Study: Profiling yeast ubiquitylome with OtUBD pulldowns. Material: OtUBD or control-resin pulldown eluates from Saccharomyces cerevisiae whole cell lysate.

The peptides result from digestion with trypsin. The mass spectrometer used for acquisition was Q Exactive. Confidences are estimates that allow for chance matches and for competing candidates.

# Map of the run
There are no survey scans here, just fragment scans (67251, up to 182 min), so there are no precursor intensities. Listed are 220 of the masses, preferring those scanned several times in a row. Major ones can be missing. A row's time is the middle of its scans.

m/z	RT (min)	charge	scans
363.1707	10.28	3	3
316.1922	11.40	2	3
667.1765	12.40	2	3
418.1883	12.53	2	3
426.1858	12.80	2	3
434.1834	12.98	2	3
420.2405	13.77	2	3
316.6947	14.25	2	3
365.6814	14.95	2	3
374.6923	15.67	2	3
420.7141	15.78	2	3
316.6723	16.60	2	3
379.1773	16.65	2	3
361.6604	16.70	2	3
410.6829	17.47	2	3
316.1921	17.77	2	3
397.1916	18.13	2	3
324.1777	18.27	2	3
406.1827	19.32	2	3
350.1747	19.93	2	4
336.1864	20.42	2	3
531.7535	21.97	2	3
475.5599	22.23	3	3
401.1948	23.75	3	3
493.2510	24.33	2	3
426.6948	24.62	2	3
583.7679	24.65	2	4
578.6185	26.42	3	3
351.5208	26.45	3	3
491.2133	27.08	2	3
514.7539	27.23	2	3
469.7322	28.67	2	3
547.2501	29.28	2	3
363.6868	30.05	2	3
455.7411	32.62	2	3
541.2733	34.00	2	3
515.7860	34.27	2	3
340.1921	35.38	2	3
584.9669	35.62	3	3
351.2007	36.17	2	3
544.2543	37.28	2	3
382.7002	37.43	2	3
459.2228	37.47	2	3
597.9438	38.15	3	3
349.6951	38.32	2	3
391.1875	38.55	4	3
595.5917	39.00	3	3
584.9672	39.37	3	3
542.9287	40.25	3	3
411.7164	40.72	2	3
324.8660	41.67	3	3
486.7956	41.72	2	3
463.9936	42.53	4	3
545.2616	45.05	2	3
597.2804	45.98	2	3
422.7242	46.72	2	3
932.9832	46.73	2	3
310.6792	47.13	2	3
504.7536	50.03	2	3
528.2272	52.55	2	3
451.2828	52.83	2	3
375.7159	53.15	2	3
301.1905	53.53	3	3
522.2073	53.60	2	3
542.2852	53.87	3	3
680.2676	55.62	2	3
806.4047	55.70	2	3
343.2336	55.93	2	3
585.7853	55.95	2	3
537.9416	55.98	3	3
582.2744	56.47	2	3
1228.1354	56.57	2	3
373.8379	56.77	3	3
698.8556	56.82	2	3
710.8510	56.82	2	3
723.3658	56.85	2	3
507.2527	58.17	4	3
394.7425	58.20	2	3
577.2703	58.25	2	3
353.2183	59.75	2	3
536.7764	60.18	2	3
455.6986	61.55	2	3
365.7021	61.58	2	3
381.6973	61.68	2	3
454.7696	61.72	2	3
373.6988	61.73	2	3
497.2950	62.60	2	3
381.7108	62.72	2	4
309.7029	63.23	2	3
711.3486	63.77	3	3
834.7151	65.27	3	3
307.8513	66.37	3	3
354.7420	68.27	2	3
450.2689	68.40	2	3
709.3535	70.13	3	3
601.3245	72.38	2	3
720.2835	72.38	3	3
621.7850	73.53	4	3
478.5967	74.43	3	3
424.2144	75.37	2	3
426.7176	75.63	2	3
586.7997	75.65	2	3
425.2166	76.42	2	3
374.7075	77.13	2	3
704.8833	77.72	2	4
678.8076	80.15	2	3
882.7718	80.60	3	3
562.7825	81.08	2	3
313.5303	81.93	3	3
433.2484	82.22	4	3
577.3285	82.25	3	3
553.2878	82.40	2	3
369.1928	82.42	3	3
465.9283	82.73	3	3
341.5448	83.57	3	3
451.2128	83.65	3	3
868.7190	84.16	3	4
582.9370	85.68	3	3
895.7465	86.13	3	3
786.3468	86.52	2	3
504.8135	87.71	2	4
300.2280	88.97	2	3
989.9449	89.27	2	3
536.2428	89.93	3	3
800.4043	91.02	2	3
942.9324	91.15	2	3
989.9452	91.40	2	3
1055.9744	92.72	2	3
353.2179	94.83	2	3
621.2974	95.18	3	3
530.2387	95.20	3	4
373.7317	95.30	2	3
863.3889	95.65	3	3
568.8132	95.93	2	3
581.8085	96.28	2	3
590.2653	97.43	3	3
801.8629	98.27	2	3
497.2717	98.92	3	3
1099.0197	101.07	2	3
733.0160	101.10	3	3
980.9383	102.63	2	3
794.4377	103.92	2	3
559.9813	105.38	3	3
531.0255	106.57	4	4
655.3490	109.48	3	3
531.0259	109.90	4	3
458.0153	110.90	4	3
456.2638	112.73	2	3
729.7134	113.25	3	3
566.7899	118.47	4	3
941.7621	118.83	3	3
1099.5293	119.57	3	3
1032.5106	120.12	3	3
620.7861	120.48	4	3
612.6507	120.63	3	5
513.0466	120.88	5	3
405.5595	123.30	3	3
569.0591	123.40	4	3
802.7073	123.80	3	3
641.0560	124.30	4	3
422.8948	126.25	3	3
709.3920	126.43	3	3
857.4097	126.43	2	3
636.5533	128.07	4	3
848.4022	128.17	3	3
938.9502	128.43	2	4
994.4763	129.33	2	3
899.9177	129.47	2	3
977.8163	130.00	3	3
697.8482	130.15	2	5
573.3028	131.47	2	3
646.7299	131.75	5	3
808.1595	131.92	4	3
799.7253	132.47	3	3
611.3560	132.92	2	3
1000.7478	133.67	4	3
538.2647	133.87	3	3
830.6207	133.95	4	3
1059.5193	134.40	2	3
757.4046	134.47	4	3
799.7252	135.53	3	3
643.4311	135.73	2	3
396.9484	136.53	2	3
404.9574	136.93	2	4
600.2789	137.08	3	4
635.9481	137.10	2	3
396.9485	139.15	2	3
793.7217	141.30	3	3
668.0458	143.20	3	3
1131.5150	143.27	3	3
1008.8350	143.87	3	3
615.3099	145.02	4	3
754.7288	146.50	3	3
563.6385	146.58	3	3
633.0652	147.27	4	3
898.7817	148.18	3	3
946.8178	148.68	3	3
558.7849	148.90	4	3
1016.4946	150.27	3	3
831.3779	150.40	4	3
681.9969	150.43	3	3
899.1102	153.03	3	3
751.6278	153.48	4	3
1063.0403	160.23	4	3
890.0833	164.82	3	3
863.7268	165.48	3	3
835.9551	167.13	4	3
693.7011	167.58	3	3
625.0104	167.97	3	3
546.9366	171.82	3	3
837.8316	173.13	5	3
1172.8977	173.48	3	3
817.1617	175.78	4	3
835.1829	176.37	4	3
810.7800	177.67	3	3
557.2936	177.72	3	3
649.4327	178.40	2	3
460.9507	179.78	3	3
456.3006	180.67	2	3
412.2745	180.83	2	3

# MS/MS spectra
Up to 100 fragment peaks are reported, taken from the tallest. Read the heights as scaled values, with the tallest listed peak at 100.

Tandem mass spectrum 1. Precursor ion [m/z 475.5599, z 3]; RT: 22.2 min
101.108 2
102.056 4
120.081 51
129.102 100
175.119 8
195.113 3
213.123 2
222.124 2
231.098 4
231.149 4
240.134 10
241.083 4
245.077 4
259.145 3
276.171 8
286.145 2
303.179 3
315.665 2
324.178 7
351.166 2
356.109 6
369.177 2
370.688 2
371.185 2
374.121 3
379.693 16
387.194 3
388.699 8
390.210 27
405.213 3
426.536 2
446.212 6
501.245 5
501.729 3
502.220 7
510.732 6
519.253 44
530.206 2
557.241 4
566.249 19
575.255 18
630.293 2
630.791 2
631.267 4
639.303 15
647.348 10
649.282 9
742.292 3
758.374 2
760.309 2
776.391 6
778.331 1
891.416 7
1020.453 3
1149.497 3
Peptide: FKEEDEKESQR
Conf.: secure, 99%
Not ruled out: none
Fragment assignments: y1 +R (175.119); y2 +Q (303.179); y3 +S (390.210); y4 +E (519.253); y5 +K (647.348); y5^2 (324.178); y6 +E (776.391); y6^2 (388.699); y7 +D (891.416); y7^2 (446.212); y8 +E (1020.453); y8^2 (510.732); y9 +E (1149.497); y9^2 (575.255); y10^2 +K (639.303); y10^3 (426.536); b2 +FK (276.171); b3 +E (405.213); b5 +ED (649.282); b6 +E (778.331); y4-H2O (501.245); y5-NH3^2 (315.665); y6-H2O (758.374); y6-H2O^2 (379.693); y8-H2O^2 (501.729); y9-H2O^2 (566.249); y10-H2O^2 (630.293); y10-NH3^2 (630.791); b2-NH3 (259.145); b5-H2O (631.267); b6-H2O (760.309); internal ED (245.077); internal EED-H2O (356.109); internal EED (374.121); immonium K (101.108); immonium E (102.056); immonium F (120.081)

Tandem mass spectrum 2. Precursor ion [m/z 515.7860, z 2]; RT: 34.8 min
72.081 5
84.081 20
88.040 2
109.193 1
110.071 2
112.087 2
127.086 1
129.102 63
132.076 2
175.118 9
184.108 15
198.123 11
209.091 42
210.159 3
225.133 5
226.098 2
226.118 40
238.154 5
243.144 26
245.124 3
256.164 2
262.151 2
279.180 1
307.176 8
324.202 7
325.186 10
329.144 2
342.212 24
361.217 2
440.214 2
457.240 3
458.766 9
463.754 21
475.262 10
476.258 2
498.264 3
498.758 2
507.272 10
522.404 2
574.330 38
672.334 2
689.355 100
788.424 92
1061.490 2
Peptide: NKVDVNVSR
Conf.: secure, 99%
Not ruled out: none
Fragment assignments: y1 +R (175.118); y2 +S (262.151); y3 +V (361.217); y4 +N (475.262); y5 +V (574.330); y6 +D (689.355); y7 +V (788.424); y8^2 +K (458.766); b2 +NK (243.144); b3 +V (342.212); b4 +D (457.240); y2-NH3 (245.124); y6-NH3 (672.334); b2-H2O (225.133); b2-NH3 (226.118); b3-H2O (324.202); b3-NH3 (325.186); b4-NH3 (440.214); p-NH3^2 (507.272); internal DVN (329.144); immonium V (72.081); immonium K-NH3 (84.081); immonium D (88.040); immonium R-NH3 (112.087)

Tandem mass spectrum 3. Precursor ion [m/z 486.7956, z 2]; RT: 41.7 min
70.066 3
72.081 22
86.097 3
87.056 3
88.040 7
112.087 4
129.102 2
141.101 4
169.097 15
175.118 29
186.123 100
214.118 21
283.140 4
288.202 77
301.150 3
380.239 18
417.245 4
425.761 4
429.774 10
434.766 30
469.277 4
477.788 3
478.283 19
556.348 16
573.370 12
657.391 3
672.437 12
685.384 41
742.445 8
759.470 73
Peptide: NVSVK[+28.0313]EIR
Conf.: probable, 90%
Not ruled out: none
Fragment assignments: y1 +R (175.118); y2 +I (288.202); y3 +E (417.245); y4 +K[+28.0313] (573.370); y5 +V (672.437); y6 +S (759.470); y6^2 (380.239); y7^2 +V (429.774); b2 +NV (214.118); b3 +S (301.150); b5 +VK[+28.0313] (556.348); b6 +E (685.384); y6-NH3 (742.445); b3-H2O (283.140); a1 (87.056); a2 (186.123); a6 (657.391); p-H2O^2 (477.788); p-NH3^2 (478.283); immonium V (72.081); immonium L/I (86.097); immonium R-NH3 (112.087)

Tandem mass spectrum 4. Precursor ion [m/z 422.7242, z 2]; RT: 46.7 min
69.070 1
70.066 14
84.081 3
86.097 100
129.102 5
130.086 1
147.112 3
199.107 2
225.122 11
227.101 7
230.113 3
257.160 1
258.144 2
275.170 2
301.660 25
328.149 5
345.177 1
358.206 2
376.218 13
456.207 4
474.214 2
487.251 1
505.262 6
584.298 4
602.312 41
Peptide: [+42.0106]-SIPETQK
Conf.: secure, 99%
Not ruled out: none
Fragment assignments: y1 +K (147.112); y2 +Q (275.170); y3 +T (376.218); y4 +E (505.262); y5 +P (602.312); y5^2 (301.660); y6^2 +I (358.206); y1-H2O (129.102); y1-NH3 (130.086); y2-H2O (257.160); y2-NH3 (258.144); y4-H2O (487.251); y5-H2O (584.298); b2-H2O (225.122); internal PE-CO (199.107); internal PE (227.101); internal TQ (230.113); internal PET (328.149); internal PETQ (456.207); immonium P (70.066); immonium K-NH3 (84.081); immonium L/I (86.097)

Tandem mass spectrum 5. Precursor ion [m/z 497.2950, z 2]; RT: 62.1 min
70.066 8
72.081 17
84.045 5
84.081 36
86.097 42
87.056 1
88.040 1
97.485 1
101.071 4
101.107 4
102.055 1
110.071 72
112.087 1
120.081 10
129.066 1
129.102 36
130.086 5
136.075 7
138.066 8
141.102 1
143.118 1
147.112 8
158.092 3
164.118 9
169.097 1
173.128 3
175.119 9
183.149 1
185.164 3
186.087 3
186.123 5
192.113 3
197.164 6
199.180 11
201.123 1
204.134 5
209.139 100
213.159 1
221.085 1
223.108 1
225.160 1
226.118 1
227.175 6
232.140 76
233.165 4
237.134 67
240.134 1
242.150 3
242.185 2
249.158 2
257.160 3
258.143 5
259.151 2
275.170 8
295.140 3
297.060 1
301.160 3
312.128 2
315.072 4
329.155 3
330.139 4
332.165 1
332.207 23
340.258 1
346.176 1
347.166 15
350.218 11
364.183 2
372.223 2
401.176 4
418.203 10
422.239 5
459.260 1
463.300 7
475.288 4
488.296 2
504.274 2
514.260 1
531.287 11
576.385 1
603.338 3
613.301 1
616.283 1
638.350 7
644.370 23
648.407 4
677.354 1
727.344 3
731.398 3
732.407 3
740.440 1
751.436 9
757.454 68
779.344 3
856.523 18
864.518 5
Peptide: HVILLAN[+0.9840]GR
Conf.: secure, 99%
Not ruled out: none
Fragment assignments: y1 +R (175.119); y2 +G (232.140); y3 +N[+0.9840] (347.166); y4 +A (418.203); y5 +L (531.287); y6 +L (644.370); y7 +I (757.454); y8 +V (856.523); b2 +HV (237.134); b3 +I (350.218); b4 +L (463.300); b5 +L (576.385); y1-NH3 (158.092); y3-H2O (329.155); y3-NH3 (330.139); y4-NH3 (401.176); y5-NH3 (514.260); b3-H2O (332.207); a2 (209.139); internal VI-CO (185.164); internal IL-CO (199.180); internal VI (213.159); internal IL (227.175); internal ILL (340.258); immonium V (72.081); immonium L/I (86.097); immonium H (110.071); immonium R-NH3 (112.087)

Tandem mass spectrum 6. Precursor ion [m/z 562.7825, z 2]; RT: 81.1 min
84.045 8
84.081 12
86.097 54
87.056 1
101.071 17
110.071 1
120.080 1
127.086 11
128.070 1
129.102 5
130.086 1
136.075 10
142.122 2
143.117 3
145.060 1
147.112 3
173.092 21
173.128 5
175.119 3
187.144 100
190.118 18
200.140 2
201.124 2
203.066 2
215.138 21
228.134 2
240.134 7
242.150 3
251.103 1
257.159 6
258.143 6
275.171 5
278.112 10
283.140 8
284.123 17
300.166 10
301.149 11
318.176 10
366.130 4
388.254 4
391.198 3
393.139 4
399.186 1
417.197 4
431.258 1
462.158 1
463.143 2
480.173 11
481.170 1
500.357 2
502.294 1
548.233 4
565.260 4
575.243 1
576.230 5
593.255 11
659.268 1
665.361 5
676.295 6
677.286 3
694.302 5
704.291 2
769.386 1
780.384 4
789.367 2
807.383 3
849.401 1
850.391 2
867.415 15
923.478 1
Peptide: YNDTISLNGK
Conf.: secure, 98%
Not ruled out: none
Fragment assignments: y1 +K (147.112); y3 +NG (318.176); y4 +L (431.258); b2 +YN (278.112); b3 +D (393.139); b6 +TIS (694.302); b7 +L (807.383); y1-H2O (129.102); y1-NH3 (130.086); y3-H2O (300.166); y3-NH3 (301.149); b6-H2O (676.295); b7-H2O (789.367); internal DTIS (417.197); immonium K-NH3 (84.081); immonium L/I (86.097); immonium N (87.056); immonium Y (136.075)

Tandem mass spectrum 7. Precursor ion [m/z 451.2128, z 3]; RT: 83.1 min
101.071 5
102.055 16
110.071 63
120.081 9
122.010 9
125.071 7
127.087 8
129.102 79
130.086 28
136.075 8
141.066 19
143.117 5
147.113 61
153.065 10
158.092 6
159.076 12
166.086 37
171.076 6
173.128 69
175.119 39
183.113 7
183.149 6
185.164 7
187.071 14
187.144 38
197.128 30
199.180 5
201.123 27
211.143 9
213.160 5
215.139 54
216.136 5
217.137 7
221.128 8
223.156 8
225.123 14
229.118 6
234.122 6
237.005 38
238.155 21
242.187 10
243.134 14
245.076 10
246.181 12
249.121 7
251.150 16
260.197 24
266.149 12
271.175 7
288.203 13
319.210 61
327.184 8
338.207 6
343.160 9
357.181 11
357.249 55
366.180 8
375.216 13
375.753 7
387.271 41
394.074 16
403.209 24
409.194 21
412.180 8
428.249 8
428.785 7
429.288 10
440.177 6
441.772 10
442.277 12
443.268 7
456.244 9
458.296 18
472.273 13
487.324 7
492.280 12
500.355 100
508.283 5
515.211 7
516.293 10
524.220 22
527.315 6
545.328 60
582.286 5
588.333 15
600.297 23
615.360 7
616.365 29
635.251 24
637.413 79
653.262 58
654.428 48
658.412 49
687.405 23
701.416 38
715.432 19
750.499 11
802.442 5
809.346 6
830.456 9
Peptide: LKGEN[+0.9840]GVEDC[+45.9877]LK
Conf.: probable, 90%
Not ruled out: none
Fragment assignments: y1 +K (147.113); y2 +L (260.197); y3 +C[+45.9877] (409.194); y4 +D (524.220); y5 +E (653.262); y7 +GV (809.346); b2 +LK (242.187); b4 +GE (428.249); b6 +N[+0.9840]G (600.297); y1-H2O (129.102); y1-NH3 (130.086); y5-H2O (635.251); b6-H2O (582.286); immonium E (102.055)

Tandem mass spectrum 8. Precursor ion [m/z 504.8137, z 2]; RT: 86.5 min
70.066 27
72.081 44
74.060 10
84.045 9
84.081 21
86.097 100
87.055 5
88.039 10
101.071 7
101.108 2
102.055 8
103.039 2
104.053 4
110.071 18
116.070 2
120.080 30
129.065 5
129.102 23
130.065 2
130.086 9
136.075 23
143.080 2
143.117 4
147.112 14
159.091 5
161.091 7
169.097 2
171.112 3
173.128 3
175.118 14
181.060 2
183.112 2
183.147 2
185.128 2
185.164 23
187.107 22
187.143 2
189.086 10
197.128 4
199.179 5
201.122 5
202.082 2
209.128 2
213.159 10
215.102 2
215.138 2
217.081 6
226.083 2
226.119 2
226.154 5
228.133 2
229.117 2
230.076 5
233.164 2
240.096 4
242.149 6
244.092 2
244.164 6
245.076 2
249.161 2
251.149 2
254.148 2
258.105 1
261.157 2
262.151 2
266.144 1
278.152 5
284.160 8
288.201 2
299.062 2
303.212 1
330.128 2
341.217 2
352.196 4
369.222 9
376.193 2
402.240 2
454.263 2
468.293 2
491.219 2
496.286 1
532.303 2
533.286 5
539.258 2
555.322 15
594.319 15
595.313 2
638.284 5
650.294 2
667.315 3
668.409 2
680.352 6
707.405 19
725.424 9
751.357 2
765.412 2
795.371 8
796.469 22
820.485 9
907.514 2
Peptide: VLAGISVPPR
Conf.: secure, 99%
Not ruled out: none
Fragment assignments: y1 +R (175.118); y3 +PP (369.222); y4 +V (468.293); y5 +S (555.322); y6 +I (668.409); y7 +G (725.424); y8 +A (796.469); b2 +VL (213.159); b4 +AG (341.217); y3-NH3 (352.196); y7-H2O (707.405); a2 (185.164); internal LAG (242.149); internal SVP (284.160); immonium P (70.066); immonium V (72.081); immonium L/I (86.097)

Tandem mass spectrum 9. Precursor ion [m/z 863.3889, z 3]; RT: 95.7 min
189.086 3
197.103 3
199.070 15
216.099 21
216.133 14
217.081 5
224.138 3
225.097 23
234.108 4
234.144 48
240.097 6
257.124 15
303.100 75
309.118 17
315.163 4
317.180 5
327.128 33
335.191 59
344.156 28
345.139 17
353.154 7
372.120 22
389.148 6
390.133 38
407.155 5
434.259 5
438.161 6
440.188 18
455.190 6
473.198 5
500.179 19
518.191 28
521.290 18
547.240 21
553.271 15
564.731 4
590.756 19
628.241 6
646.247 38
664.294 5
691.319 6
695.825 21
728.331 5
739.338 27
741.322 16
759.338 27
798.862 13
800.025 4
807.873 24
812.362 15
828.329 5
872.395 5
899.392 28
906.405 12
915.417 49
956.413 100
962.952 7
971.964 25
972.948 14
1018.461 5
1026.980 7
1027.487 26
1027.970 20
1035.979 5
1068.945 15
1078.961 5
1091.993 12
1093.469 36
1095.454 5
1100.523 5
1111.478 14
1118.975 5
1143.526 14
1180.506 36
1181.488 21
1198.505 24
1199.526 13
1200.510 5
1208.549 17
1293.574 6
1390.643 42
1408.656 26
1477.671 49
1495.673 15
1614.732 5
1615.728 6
Peptide: [+42.0106]-MESQQLSQHSPISHGSAC[+45.9877]ASVTSK
Conf.: secure, 99%
Not ruled out: none
Fragment assignments: y2 +SK (234.144); y3 +T (335.191); y4 +V (434.259); y5 +S (521.290); y7 +C[+45.9877]A (741.322); y8 +A (812.362); y9 +S (899.392); y10 +G (956.413); y11 +H (1093.469); y11^2 (547.240); y12 +S (1180.506); y12^2 (590.756); y13 +I (1293.574); y14 +P (1390.643); y14^2 (695.825); y15 +S (1477.671); y15^2 (739.338); y16 +H (1614.732); y16^2 (807.873); y18^2 +SQ (915.417); y19^2 +L (971.964); y20^2 +Q (1035.979); y22^2 +SQ (1143.526); b2 +[+42.0106]-ME (303.100); b3 +S (390.133); b4 +Q (518.191); b5 +Q (646.247); b6 +L (759.338); b9 +SQH (1111.478); b10 +S (1198.505); b12 +PI (1408.656); b13 +S (1495.673); y2-H2O (216.133); y3-H2O (317.180); y16-H2O^2 (798.862); y18-H2O^2 (906.405); y19-H2O^2 (962.952); y20-H2O^2 (1026.980); y23-NH3^2 (1199.526); b3-H2O (372.120); b4-H2O (500.179); b5-H2O (628.241); b10-NH3 (1181.488); b14-NH3 (1615.728); b20-H2O^2 (1068.945); b21-NH3^2 (1118.975); internal TS (189.086); internal HS-CO (197.103); internal ES-H2O (199.070); internal SQ (216.099); internal ES (217.081); internal HS (225.097); internal QQ (257.124); internal ESQ-H2O (327.128); internal SQQ (344.156); internal ESQ (345.139); internal SQH (353.154); internal SQHS (440.188); internal ESQQ (473.198)

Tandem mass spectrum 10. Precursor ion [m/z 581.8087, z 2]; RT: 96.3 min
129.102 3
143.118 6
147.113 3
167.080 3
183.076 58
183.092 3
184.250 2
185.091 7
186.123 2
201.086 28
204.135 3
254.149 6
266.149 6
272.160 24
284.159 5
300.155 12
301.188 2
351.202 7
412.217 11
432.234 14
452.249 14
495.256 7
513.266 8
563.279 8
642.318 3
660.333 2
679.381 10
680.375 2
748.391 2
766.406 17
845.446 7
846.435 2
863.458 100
Peptide: [+42.0106]-SAVPSVQTFGK
Conf.: secure, 99%
Not ruled out: none
Fragment assignments: y1 +K (147.113); y2 +G (204.135); y3 +F (351.202); y4 +T (452.249); y6 +VQ (679.381); y7 +S (766.406); y8 +P (863.458); y8^2 (432.234); b2 +[+42.0106]-SA (201.086); b3 +V (300.155); y1-H2O (129.102); y2-H2O (186.123); y5-NH3 (563.279); y7-H2O (748.391); y8-H2O (845.446); y8-NH3 (846.435); b2-H2O (183.076); a3 (272.160); internal PS-H2O (167.080); internal PS (185.091); internal VPS-H2O (266.149); internal VPS (284.159); internal PSVQ (412.217); internal PSVQT (513.266); internal PSVQTF (660.333)

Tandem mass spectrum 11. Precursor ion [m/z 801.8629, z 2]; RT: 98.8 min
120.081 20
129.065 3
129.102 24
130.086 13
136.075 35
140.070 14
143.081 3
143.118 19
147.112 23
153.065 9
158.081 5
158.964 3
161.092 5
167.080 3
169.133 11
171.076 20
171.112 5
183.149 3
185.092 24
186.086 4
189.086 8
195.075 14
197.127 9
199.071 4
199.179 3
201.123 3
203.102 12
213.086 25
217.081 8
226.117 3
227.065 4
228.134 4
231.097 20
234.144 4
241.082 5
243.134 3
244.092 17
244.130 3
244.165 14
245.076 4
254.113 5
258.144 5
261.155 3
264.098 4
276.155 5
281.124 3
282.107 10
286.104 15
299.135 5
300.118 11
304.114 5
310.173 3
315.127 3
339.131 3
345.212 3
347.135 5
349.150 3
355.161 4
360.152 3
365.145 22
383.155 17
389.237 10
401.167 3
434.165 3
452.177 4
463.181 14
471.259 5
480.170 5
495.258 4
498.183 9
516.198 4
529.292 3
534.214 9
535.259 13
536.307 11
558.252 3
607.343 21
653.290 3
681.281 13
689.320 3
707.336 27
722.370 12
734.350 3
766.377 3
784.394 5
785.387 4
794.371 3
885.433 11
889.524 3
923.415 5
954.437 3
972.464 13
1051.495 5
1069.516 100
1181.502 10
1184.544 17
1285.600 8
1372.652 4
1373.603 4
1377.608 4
Peptide: ETSTDPSYDAFLEK
Conf.: secure, 99%
Not ruled out: none
Fragment assignments: y1 +K (147.112); y2 +E (276.155); y3 +L (389.237); y4 +F (536.307); y5 +A (607.343); y6 +D (722.370); y7 +Y (885.433); y8 +S (972.464); y9 +P (1069.516); y9^2 (535.259); y10 +D (1184.544); y11 +T (1285.600); b2 +ET (231.097); y1-H2O (129.102); y1-NH3 (130.086); y2-H2O (258.144); b2-H2O (213.086); b3-H2O (300.118); b4-H2O (401.167); a2 (203.102); internal TS-CO (161.092); internal PS-H2O (167.080); internal TS-H2O (171.076); internal PS (185.092); internal TS (189.086); internal TD-H2O (199.071); internal TD (217.081); internal LE (243.134); internal STD-H2O (286.104); internal STD (304.114); internal DPSY (463.181); internal PSYDA (534.214); internal PSYDAF (681.281); immonium F (120.081); immonium Y (136.075)

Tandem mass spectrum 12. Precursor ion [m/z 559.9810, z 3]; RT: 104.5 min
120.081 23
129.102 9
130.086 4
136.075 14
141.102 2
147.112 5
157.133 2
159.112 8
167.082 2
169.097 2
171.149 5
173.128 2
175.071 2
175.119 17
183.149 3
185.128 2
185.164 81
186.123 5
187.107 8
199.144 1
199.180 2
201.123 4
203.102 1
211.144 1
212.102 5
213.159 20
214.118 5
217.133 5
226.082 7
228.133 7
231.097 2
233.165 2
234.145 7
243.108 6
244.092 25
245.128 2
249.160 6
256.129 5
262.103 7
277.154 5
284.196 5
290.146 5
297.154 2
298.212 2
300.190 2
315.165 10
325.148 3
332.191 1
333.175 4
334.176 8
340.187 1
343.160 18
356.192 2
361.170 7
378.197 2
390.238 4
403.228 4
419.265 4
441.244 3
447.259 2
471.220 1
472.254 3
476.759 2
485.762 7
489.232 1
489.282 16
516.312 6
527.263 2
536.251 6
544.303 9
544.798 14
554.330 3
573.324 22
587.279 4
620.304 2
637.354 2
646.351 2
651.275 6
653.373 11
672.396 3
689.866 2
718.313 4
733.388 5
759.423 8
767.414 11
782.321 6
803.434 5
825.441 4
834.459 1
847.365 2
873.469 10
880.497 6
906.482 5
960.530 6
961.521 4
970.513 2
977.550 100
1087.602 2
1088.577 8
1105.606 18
Peptide: VISSSVQPLNHLIDR
Conf.: secure, 99%
Not ruled out: none
Fragment assignments: y1 +R (175.119); y2 +D (290.146); y3 +I (403.228); y4 +L (516.312); y5 +H (653.373); y6 +N (767.414); y7 +L (880.497); y8 +P (977.550); y8^2 (489.282); y9 +Q (1105.606); y11^2 +SV (646.351); y12^2 +S (689.866); y13^2 +S (733.388); b2 +VI (213.159); b3 +S (300.190); b6 +SSV (573.324); y8-NH3 (960.530); y9-H2O (1087.602); y9-NH3 (1088.577); y9-H2O^2 (544.303); y9-NH3^2 (544.798); y11-H2O^2 (637.354); a2 (185.164); internal SV-CO (159.112); internal SV-H2O (169.097); internal IS-CO (173.128); internal SS (175.071); internal PL-CO (183.149); internal SV (187.107); internal IS (201.123); internal PL (211.144); internal VQ (228.133); internal SSS-H2O (244.092); internal SSS (262.103); internal SVQ-H2O (297.154); internal SVQ (315.165); internal SSSV (361.170)

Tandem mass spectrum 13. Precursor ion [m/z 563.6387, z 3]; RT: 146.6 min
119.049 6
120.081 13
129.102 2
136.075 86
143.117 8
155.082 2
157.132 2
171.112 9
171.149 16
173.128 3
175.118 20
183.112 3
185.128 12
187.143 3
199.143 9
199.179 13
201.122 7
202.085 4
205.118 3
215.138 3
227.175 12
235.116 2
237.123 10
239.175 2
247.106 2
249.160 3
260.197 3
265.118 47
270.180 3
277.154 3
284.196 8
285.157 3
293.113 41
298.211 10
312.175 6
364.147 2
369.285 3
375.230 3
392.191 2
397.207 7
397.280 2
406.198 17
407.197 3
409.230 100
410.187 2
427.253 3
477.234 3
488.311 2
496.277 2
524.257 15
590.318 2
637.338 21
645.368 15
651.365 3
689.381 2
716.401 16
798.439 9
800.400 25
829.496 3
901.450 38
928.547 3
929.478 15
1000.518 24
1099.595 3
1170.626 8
Peptide: YELIAVVTYIDPHR
Conf.: secure, 99%
Not ruled out: none
Fragment assignments: y1 +R (175.118); y2 +H (312.175); y3 +P (409.230); y3^2 (205.118); y4 +D (524.257); y5 +I (637.338); y6 +Y (800.400); y7 +T (901.450); y8 +V (1000.518); y9 +V (1099.595); y10 +A (1170.626); b2 +YE (293.113); b3 +L (406.198); b5 +IA (590.318); b6 +V (689.381); y6-NH3^2 (392.191); a2 (265.118); internal AV-CO (143.117); internal IA-CO (157.132); internal AV (171.112); internal VV-CO (171.149); internal VT-CO (173.128); internal VT-H2O (183.112); internal IA (185.128); internal VV (199.143); internal LI-CO (199.179); internal VT (201.122); internal LI (227.175); internal PH (235.116); internal YI-CO (249.160); internal AVV (270.180); internal YI (277.154); internal IAV (284.196); internal LIA (298.211); internal LIAV (397.280); internal ELIA (427.253); immonium Y (136.075)

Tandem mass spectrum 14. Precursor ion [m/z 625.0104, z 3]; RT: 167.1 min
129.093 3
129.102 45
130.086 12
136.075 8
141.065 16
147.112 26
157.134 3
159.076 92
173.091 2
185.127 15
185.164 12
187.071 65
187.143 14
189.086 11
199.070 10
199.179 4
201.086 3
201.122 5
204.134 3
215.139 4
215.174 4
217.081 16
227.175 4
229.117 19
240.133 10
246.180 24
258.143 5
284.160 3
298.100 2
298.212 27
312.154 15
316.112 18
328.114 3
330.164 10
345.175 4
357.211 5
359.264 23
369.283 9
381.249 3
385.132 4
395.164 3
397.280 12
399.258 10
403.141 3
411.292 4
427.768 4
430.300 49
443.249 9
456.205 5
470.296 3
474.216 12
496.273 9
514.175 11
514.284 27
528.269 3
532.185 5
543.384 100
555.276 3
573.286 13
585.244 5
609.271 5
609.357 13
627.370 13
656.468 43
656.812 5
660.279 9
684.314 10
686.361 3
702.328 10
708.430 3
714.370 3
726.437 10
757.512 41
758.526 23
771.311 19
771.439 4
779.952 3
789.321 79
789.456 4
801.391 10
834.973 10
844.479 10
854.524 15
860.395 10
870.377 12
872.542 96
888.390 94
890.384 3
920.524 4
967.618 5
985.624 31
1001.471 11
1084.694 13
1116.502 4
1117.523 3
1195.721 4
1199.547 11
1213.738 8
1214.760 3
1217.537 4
Peptide: DAESEKEVIDTILALVK
Conf.: secure, 99%
Not ruled out: none
Fragment assignments: y1 +K (147.112); y2 +V (246.180); y3 +L (359.264); y4 +A (430.300); y5 +L (543.384); y6 +I (656.468); y7 +T (757.512); y8 +D (872.542); y9 +I (985.624); y10 +V (1084.694); y11 +E (1213.738); b2 +DA (187.071); b3 +E (316.112); b4 +S (403.141); b5 +E (532.185); b6 +K (660.279); b7 +E (789.321); b7^2 (395.164); b8 +V (888.390); b9 +I (1001.471); b10 +D (1116.502); b11 +T (1217.537); b11^2 (609.271); y1-H2O (129.102); y1-NH3 (130.086); y8-H2O (854.524); y8-H2O^2 (427.768); y9-H2O (967.618); y11-H2O (1195.721); y15-H2O^2 (834.973); b3-H2O (298.100); b4-H2O (385.132); b5-H2O (514.175); b7-H2O (771.311); b8-H2O (870.377); b11-H2O (1199.547); b12-H2O^2 (656.812); a2 (159.076); a8 (860.395); internal LA-CO (157.134); internal AE-CO (173.091); internal LA (185.127); internal TI-CO (187.143); internal ES-CO (189.086); internal ES-H2O (199.070); internal IL-CO (199.179); internal AE (201.086); internal EV-CO (201.122); internal TI (215.139); internal ES (217.081); internal IL (227.175); internal EV (229.117); internal EK-H2O (240.133); internal EK (258.143); internal ILA (298.212); internal IDT-H2O (312.154); internal IDT (330.164); internal SEK (345.175); internal KEV (357.211); internal LALV (397.280); internal TILA (399.258); internal ILAL (411.292); internal IDTI (443.249); internal KEVI (470.296); internal ESEK (474.216)

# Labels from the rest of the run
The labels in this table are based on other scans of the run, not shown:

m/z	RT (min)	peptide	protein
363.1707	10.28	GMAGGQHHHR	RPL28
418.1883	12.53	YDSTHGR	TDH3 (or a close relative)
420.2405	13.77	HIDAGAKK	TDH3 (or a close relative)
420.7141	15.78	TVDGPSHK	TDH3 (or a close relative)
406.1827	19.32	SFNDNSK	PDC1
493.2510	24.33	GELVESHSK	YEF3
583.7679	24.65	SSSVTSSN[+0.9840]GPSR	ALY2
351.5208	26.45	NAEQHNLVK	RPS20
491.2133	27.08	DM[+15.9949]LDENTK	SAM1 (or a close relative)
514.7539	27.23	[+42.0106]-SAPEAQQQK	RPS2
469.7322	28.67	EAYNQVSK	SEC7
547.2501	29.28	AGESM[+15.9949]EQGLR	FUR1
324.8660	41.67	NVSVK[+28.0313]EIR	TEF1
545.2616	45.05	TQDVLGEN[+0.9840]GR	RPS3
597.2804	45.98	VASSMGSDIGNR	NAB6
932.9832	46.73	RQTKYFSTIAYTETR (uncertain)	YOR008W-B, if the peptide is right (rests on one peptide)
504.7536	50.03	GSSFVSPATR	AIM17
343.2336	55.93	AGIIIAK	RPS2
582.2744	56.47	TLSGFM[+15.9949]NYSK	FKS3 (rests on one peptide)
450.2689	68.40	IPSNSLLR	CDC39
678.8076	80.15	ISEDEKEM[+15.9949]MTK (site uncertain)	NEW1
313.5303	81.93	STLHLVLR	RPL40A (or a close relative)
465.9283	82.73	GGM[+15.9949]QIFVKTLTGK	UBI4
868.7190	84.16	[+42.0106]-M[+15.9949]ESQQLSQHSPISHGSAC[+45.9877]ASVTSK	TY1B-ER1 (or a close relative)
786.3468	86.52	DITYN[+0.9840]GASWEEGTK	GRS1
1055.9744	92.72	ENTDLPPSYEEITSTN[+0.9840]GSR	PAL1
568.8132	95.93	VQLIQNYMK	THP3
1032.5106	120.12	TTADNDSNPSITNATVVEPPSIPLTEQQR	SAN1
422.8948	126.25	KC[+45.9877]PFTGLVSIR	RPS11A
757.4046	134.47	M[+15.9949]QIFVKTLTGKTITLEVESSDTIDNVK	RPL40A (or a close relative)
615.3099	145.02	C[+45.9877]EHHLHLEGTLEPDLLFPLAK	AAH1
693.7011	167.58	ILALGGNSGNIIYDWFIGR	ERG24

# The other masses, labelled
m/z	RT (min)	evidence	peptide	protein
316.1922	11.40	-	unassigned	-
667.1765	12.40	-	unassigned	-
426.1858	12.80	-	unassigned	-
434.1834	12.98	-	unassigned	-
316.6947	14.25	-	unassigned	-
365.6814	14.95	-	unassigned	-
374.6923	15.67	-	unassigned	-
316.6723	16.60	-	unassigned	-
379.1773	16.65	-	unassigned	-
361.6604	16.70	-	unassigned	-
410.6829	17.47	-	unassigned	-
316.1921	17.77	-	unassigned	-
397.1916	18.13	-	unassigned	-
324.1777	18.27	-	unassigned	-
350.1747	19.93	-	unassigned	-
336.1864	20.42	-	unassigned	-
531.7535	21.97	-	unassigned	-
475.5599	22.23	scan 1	FKEEDEKESQR	SSA2 (or a close relative)
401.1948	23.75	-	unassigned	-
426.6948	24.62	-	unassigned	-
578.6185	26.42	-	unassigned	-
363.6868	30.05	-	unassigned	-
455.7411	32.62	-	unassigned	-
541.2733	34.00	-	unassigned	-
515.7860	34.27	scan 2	NKVDVNVSR	GUS1
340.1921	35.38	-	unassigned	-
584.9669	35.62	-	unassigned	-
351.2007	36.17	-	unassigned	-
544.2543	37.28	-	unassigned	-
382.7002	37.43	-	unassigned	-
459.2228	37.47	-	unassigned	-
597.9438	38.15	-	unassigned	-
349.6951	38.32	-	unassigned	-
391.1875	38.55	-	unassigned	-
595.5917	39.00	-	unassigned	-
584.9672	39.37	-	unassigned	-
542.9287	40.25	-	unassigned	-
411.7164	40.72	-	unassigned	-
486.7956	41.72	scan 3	NVSVK[+28.0313]EIR	TEF1
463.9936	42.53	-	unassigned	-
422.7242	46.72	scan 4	[+42.0106]-SIPETQK	ADH1 (or a close relative)
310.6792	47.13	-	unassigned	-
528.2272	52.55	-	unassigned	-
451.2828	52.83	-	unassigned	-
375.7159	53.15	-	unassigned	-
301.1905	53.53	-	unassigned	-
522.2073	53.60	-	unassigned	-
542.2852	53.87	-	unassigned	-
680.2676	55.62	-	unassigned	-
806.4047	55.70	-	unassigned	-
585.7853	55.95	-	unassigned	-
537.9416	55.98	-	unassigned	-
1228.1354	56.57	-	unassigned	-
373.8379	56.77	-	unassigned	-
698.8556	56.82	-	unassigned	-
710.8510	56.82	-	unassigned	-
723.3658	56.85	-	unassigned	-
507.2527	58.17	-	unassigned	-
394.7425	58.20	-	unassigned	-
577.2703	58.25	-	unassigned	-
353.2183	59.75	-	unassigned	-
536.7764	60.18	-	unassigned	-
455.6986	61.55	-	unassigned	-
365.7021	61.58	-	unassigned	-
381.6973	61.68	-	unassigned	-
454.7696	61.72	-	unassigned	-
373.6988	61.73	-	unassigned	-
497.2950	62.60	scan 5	HVILLAN[+0.9840]GR	SAH1
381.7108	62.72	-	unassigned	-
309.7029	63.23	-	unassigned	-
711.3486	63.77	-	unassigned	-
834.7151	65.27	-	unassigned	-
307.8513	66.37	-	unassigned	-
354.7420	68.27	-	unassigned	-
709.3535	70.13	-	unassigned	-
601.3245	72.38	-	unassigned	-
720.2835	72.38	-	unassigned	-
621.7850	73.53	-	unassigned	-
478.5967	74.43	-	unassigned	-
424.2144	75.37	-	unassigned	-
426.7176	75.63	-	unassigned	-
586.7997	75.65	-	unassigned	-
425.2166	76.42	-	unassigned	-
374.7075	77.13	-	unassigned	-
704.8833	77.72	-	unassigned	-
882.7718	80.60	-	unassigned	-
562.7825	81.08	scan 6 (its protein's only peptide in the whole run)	YNDTISLNGK	PNT1 (rests on one peptide)
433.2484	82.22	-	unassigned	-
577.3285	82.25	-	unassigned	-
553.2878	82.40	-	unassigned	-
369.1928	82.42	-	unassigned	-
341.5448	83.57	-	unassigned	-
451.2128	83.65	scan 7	LKGEN[+0.9840]GVEDC[+45.9877]LK	ILS1
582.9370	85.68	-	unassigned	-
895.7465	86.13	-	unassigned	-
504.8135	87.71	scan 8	VLAGISVPPR	ILV1
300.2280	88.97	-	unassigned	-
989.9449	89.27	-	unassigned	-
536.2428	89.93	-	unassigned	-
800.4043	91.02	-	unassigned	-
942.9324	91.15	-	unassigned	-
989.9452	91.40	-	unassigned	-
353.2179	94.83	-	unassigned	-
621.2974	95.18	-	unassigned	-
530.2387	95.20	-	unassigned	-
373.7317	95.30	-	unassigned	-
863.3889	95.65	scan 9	[+42.0106]-MESQQLSQHSPISHGSAC[+45.9877]ASVTSK	TY1B-ER1 (or a close relative)
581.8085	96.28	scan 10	[+42.0106]-SAVPSVQTFGK	RPS16A
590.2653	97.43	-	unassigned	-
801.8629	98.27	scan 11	ETSTDPSYDAFLEK	COF1
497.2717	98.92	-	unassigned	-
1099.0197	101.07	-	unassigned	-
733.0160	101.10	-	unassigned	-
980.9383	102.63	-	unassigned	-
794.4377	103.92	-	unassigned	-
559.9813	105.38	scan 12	VISSSVQPLNHLIDR	TCB2
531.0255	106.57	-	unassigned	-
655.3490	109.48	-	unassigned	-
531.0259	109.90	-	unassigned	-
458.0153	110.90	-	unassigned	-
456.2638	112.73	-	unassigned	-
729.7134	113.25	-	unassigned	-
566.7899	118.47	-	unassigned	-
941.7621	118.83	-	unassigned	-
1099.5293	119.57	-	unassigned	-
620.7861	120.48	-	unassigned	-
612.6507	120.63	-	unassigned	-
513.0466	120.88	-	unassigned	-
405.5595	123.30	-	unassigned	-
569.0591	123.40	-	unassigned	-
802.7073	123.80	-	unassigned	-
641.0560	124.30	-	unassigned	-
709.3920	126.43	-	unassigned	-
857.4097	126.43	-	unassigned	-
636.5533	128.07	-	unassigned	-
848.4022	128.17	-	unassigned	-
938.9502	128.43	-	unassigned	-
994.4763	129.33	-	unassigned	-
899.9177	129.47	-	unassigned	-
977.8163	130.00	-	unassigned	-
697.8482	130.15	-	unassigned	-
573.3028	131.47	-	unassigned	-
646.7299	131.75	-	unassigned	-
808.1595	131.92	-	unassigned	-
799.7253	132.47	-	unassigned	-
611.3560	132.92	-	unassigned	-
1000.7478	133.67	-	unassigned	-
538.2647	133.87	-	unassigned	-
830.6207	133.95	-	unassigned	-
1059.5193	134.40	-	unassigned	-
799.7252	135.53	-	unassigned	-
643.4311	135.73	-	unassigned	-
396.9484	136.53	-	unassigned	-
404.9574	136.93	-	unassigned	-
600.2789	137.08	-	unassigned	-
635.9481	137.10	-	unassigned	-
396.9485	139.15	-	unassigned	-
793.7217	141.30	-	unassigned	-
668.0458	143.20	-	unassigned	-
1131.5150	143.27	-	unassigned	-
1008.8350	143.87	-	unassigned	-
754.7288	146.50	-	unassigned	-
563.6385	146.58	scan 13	YELIAVVTYIDPHR	LDB19
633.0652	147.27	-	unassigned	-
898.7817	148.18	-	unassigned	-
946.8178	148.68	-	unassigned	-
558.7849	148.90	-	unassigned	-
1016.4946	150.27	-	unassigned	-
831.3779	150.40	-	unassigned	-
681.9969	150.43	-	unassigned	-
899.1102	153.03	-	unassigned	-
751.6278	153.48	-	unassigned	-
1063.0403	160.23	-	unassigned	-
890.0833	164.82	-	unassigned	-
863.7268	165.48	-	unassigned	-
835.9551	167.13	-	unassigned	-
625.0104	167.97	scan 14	DAESEKEVIDTILALVK	PDC1
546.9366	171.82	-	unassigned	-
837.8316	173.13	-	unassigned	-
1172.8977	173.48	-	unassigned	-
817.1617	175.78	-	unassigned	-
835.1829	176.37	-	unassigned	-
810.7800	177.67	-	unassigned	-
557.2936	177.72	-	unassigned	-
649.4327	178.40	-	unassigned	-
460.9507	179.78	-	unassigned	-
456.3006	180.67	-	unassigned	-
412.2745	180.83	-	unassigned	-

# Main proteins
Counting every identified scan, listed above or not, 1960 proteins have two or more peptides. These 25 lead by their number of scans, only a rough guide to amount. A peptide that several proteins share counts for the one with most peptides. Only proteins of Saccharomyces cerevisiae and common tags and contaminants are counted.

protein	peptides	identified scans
Ubiquitin-ribosomal protein eL40A fusion protein (RPL40A, P0CH08)	28	915
Pyruvate kinase 1 (CDC19, P00549)	73	598
Glyceraldehyde-3-phosphate dehydrogenase 3 (TDH3, P00359)	63	517
Alcohol dehydrogenase 1 (ADH1, P00330)	33	427
Elongation factor 3A (YEF3, P16521)	105	398
Fructose-bisphosphate aldolase (FBA1, P14540)	48	350
Elongation factor 1-alpha (TEF1, P02994)	43	302
Heat shock protein SSA2 (SSA2, P10592)	60	242
Multifunctional protein URA2 (URA2, P07259)	121	216
Small ribosomal subunit protein uS3 (RPS3, P05750)	35	211
Fatty acid synthase subunit alpha (FAS2, P19097)	108	204
Fatty acid synthase subunit beta (FAS1, P07149)	107	197
Pyruvate decarboxylase isozyme 1 (PDC1, P06169)	49	188
Transposon Ty1-ER1 Gag-Pol polyprotein (TY1B-ER1, Q03612) (or a close relative)	87	179
Elongation factor 2 (EFT1, P32324)	71	164
Isoleucine--tRNA ligase, cytoplasmic (ILS1, P09436)	79	161
Acetyl-CoA carboxylase (ACC1, Q00955)	104	149
Plasma membrane ATPase 1 (PMA1, P05030)	47	134
1,3-beta-glucan synthase component FKS1 (FKS1, P38631)	63	131
V-type proton ATPase subunit B (VMA2, P16140)	47	126
V-type proton ATPase catalytic subunit A (VMA1, P17255)	57	125
Leucine--tRNA ligase, cytoplasmic (CDC60, P26637)	66	122
Glycine--tRNA ligase 1, mitochondrial (GRS1, P38088)	61	119
eIF-2-alpha kinase activator GCN1 (GCN1, P33892)	92	118
Pleiotropic ABC efflux transporter of multiple drugs (PDR5, P33302)	60	118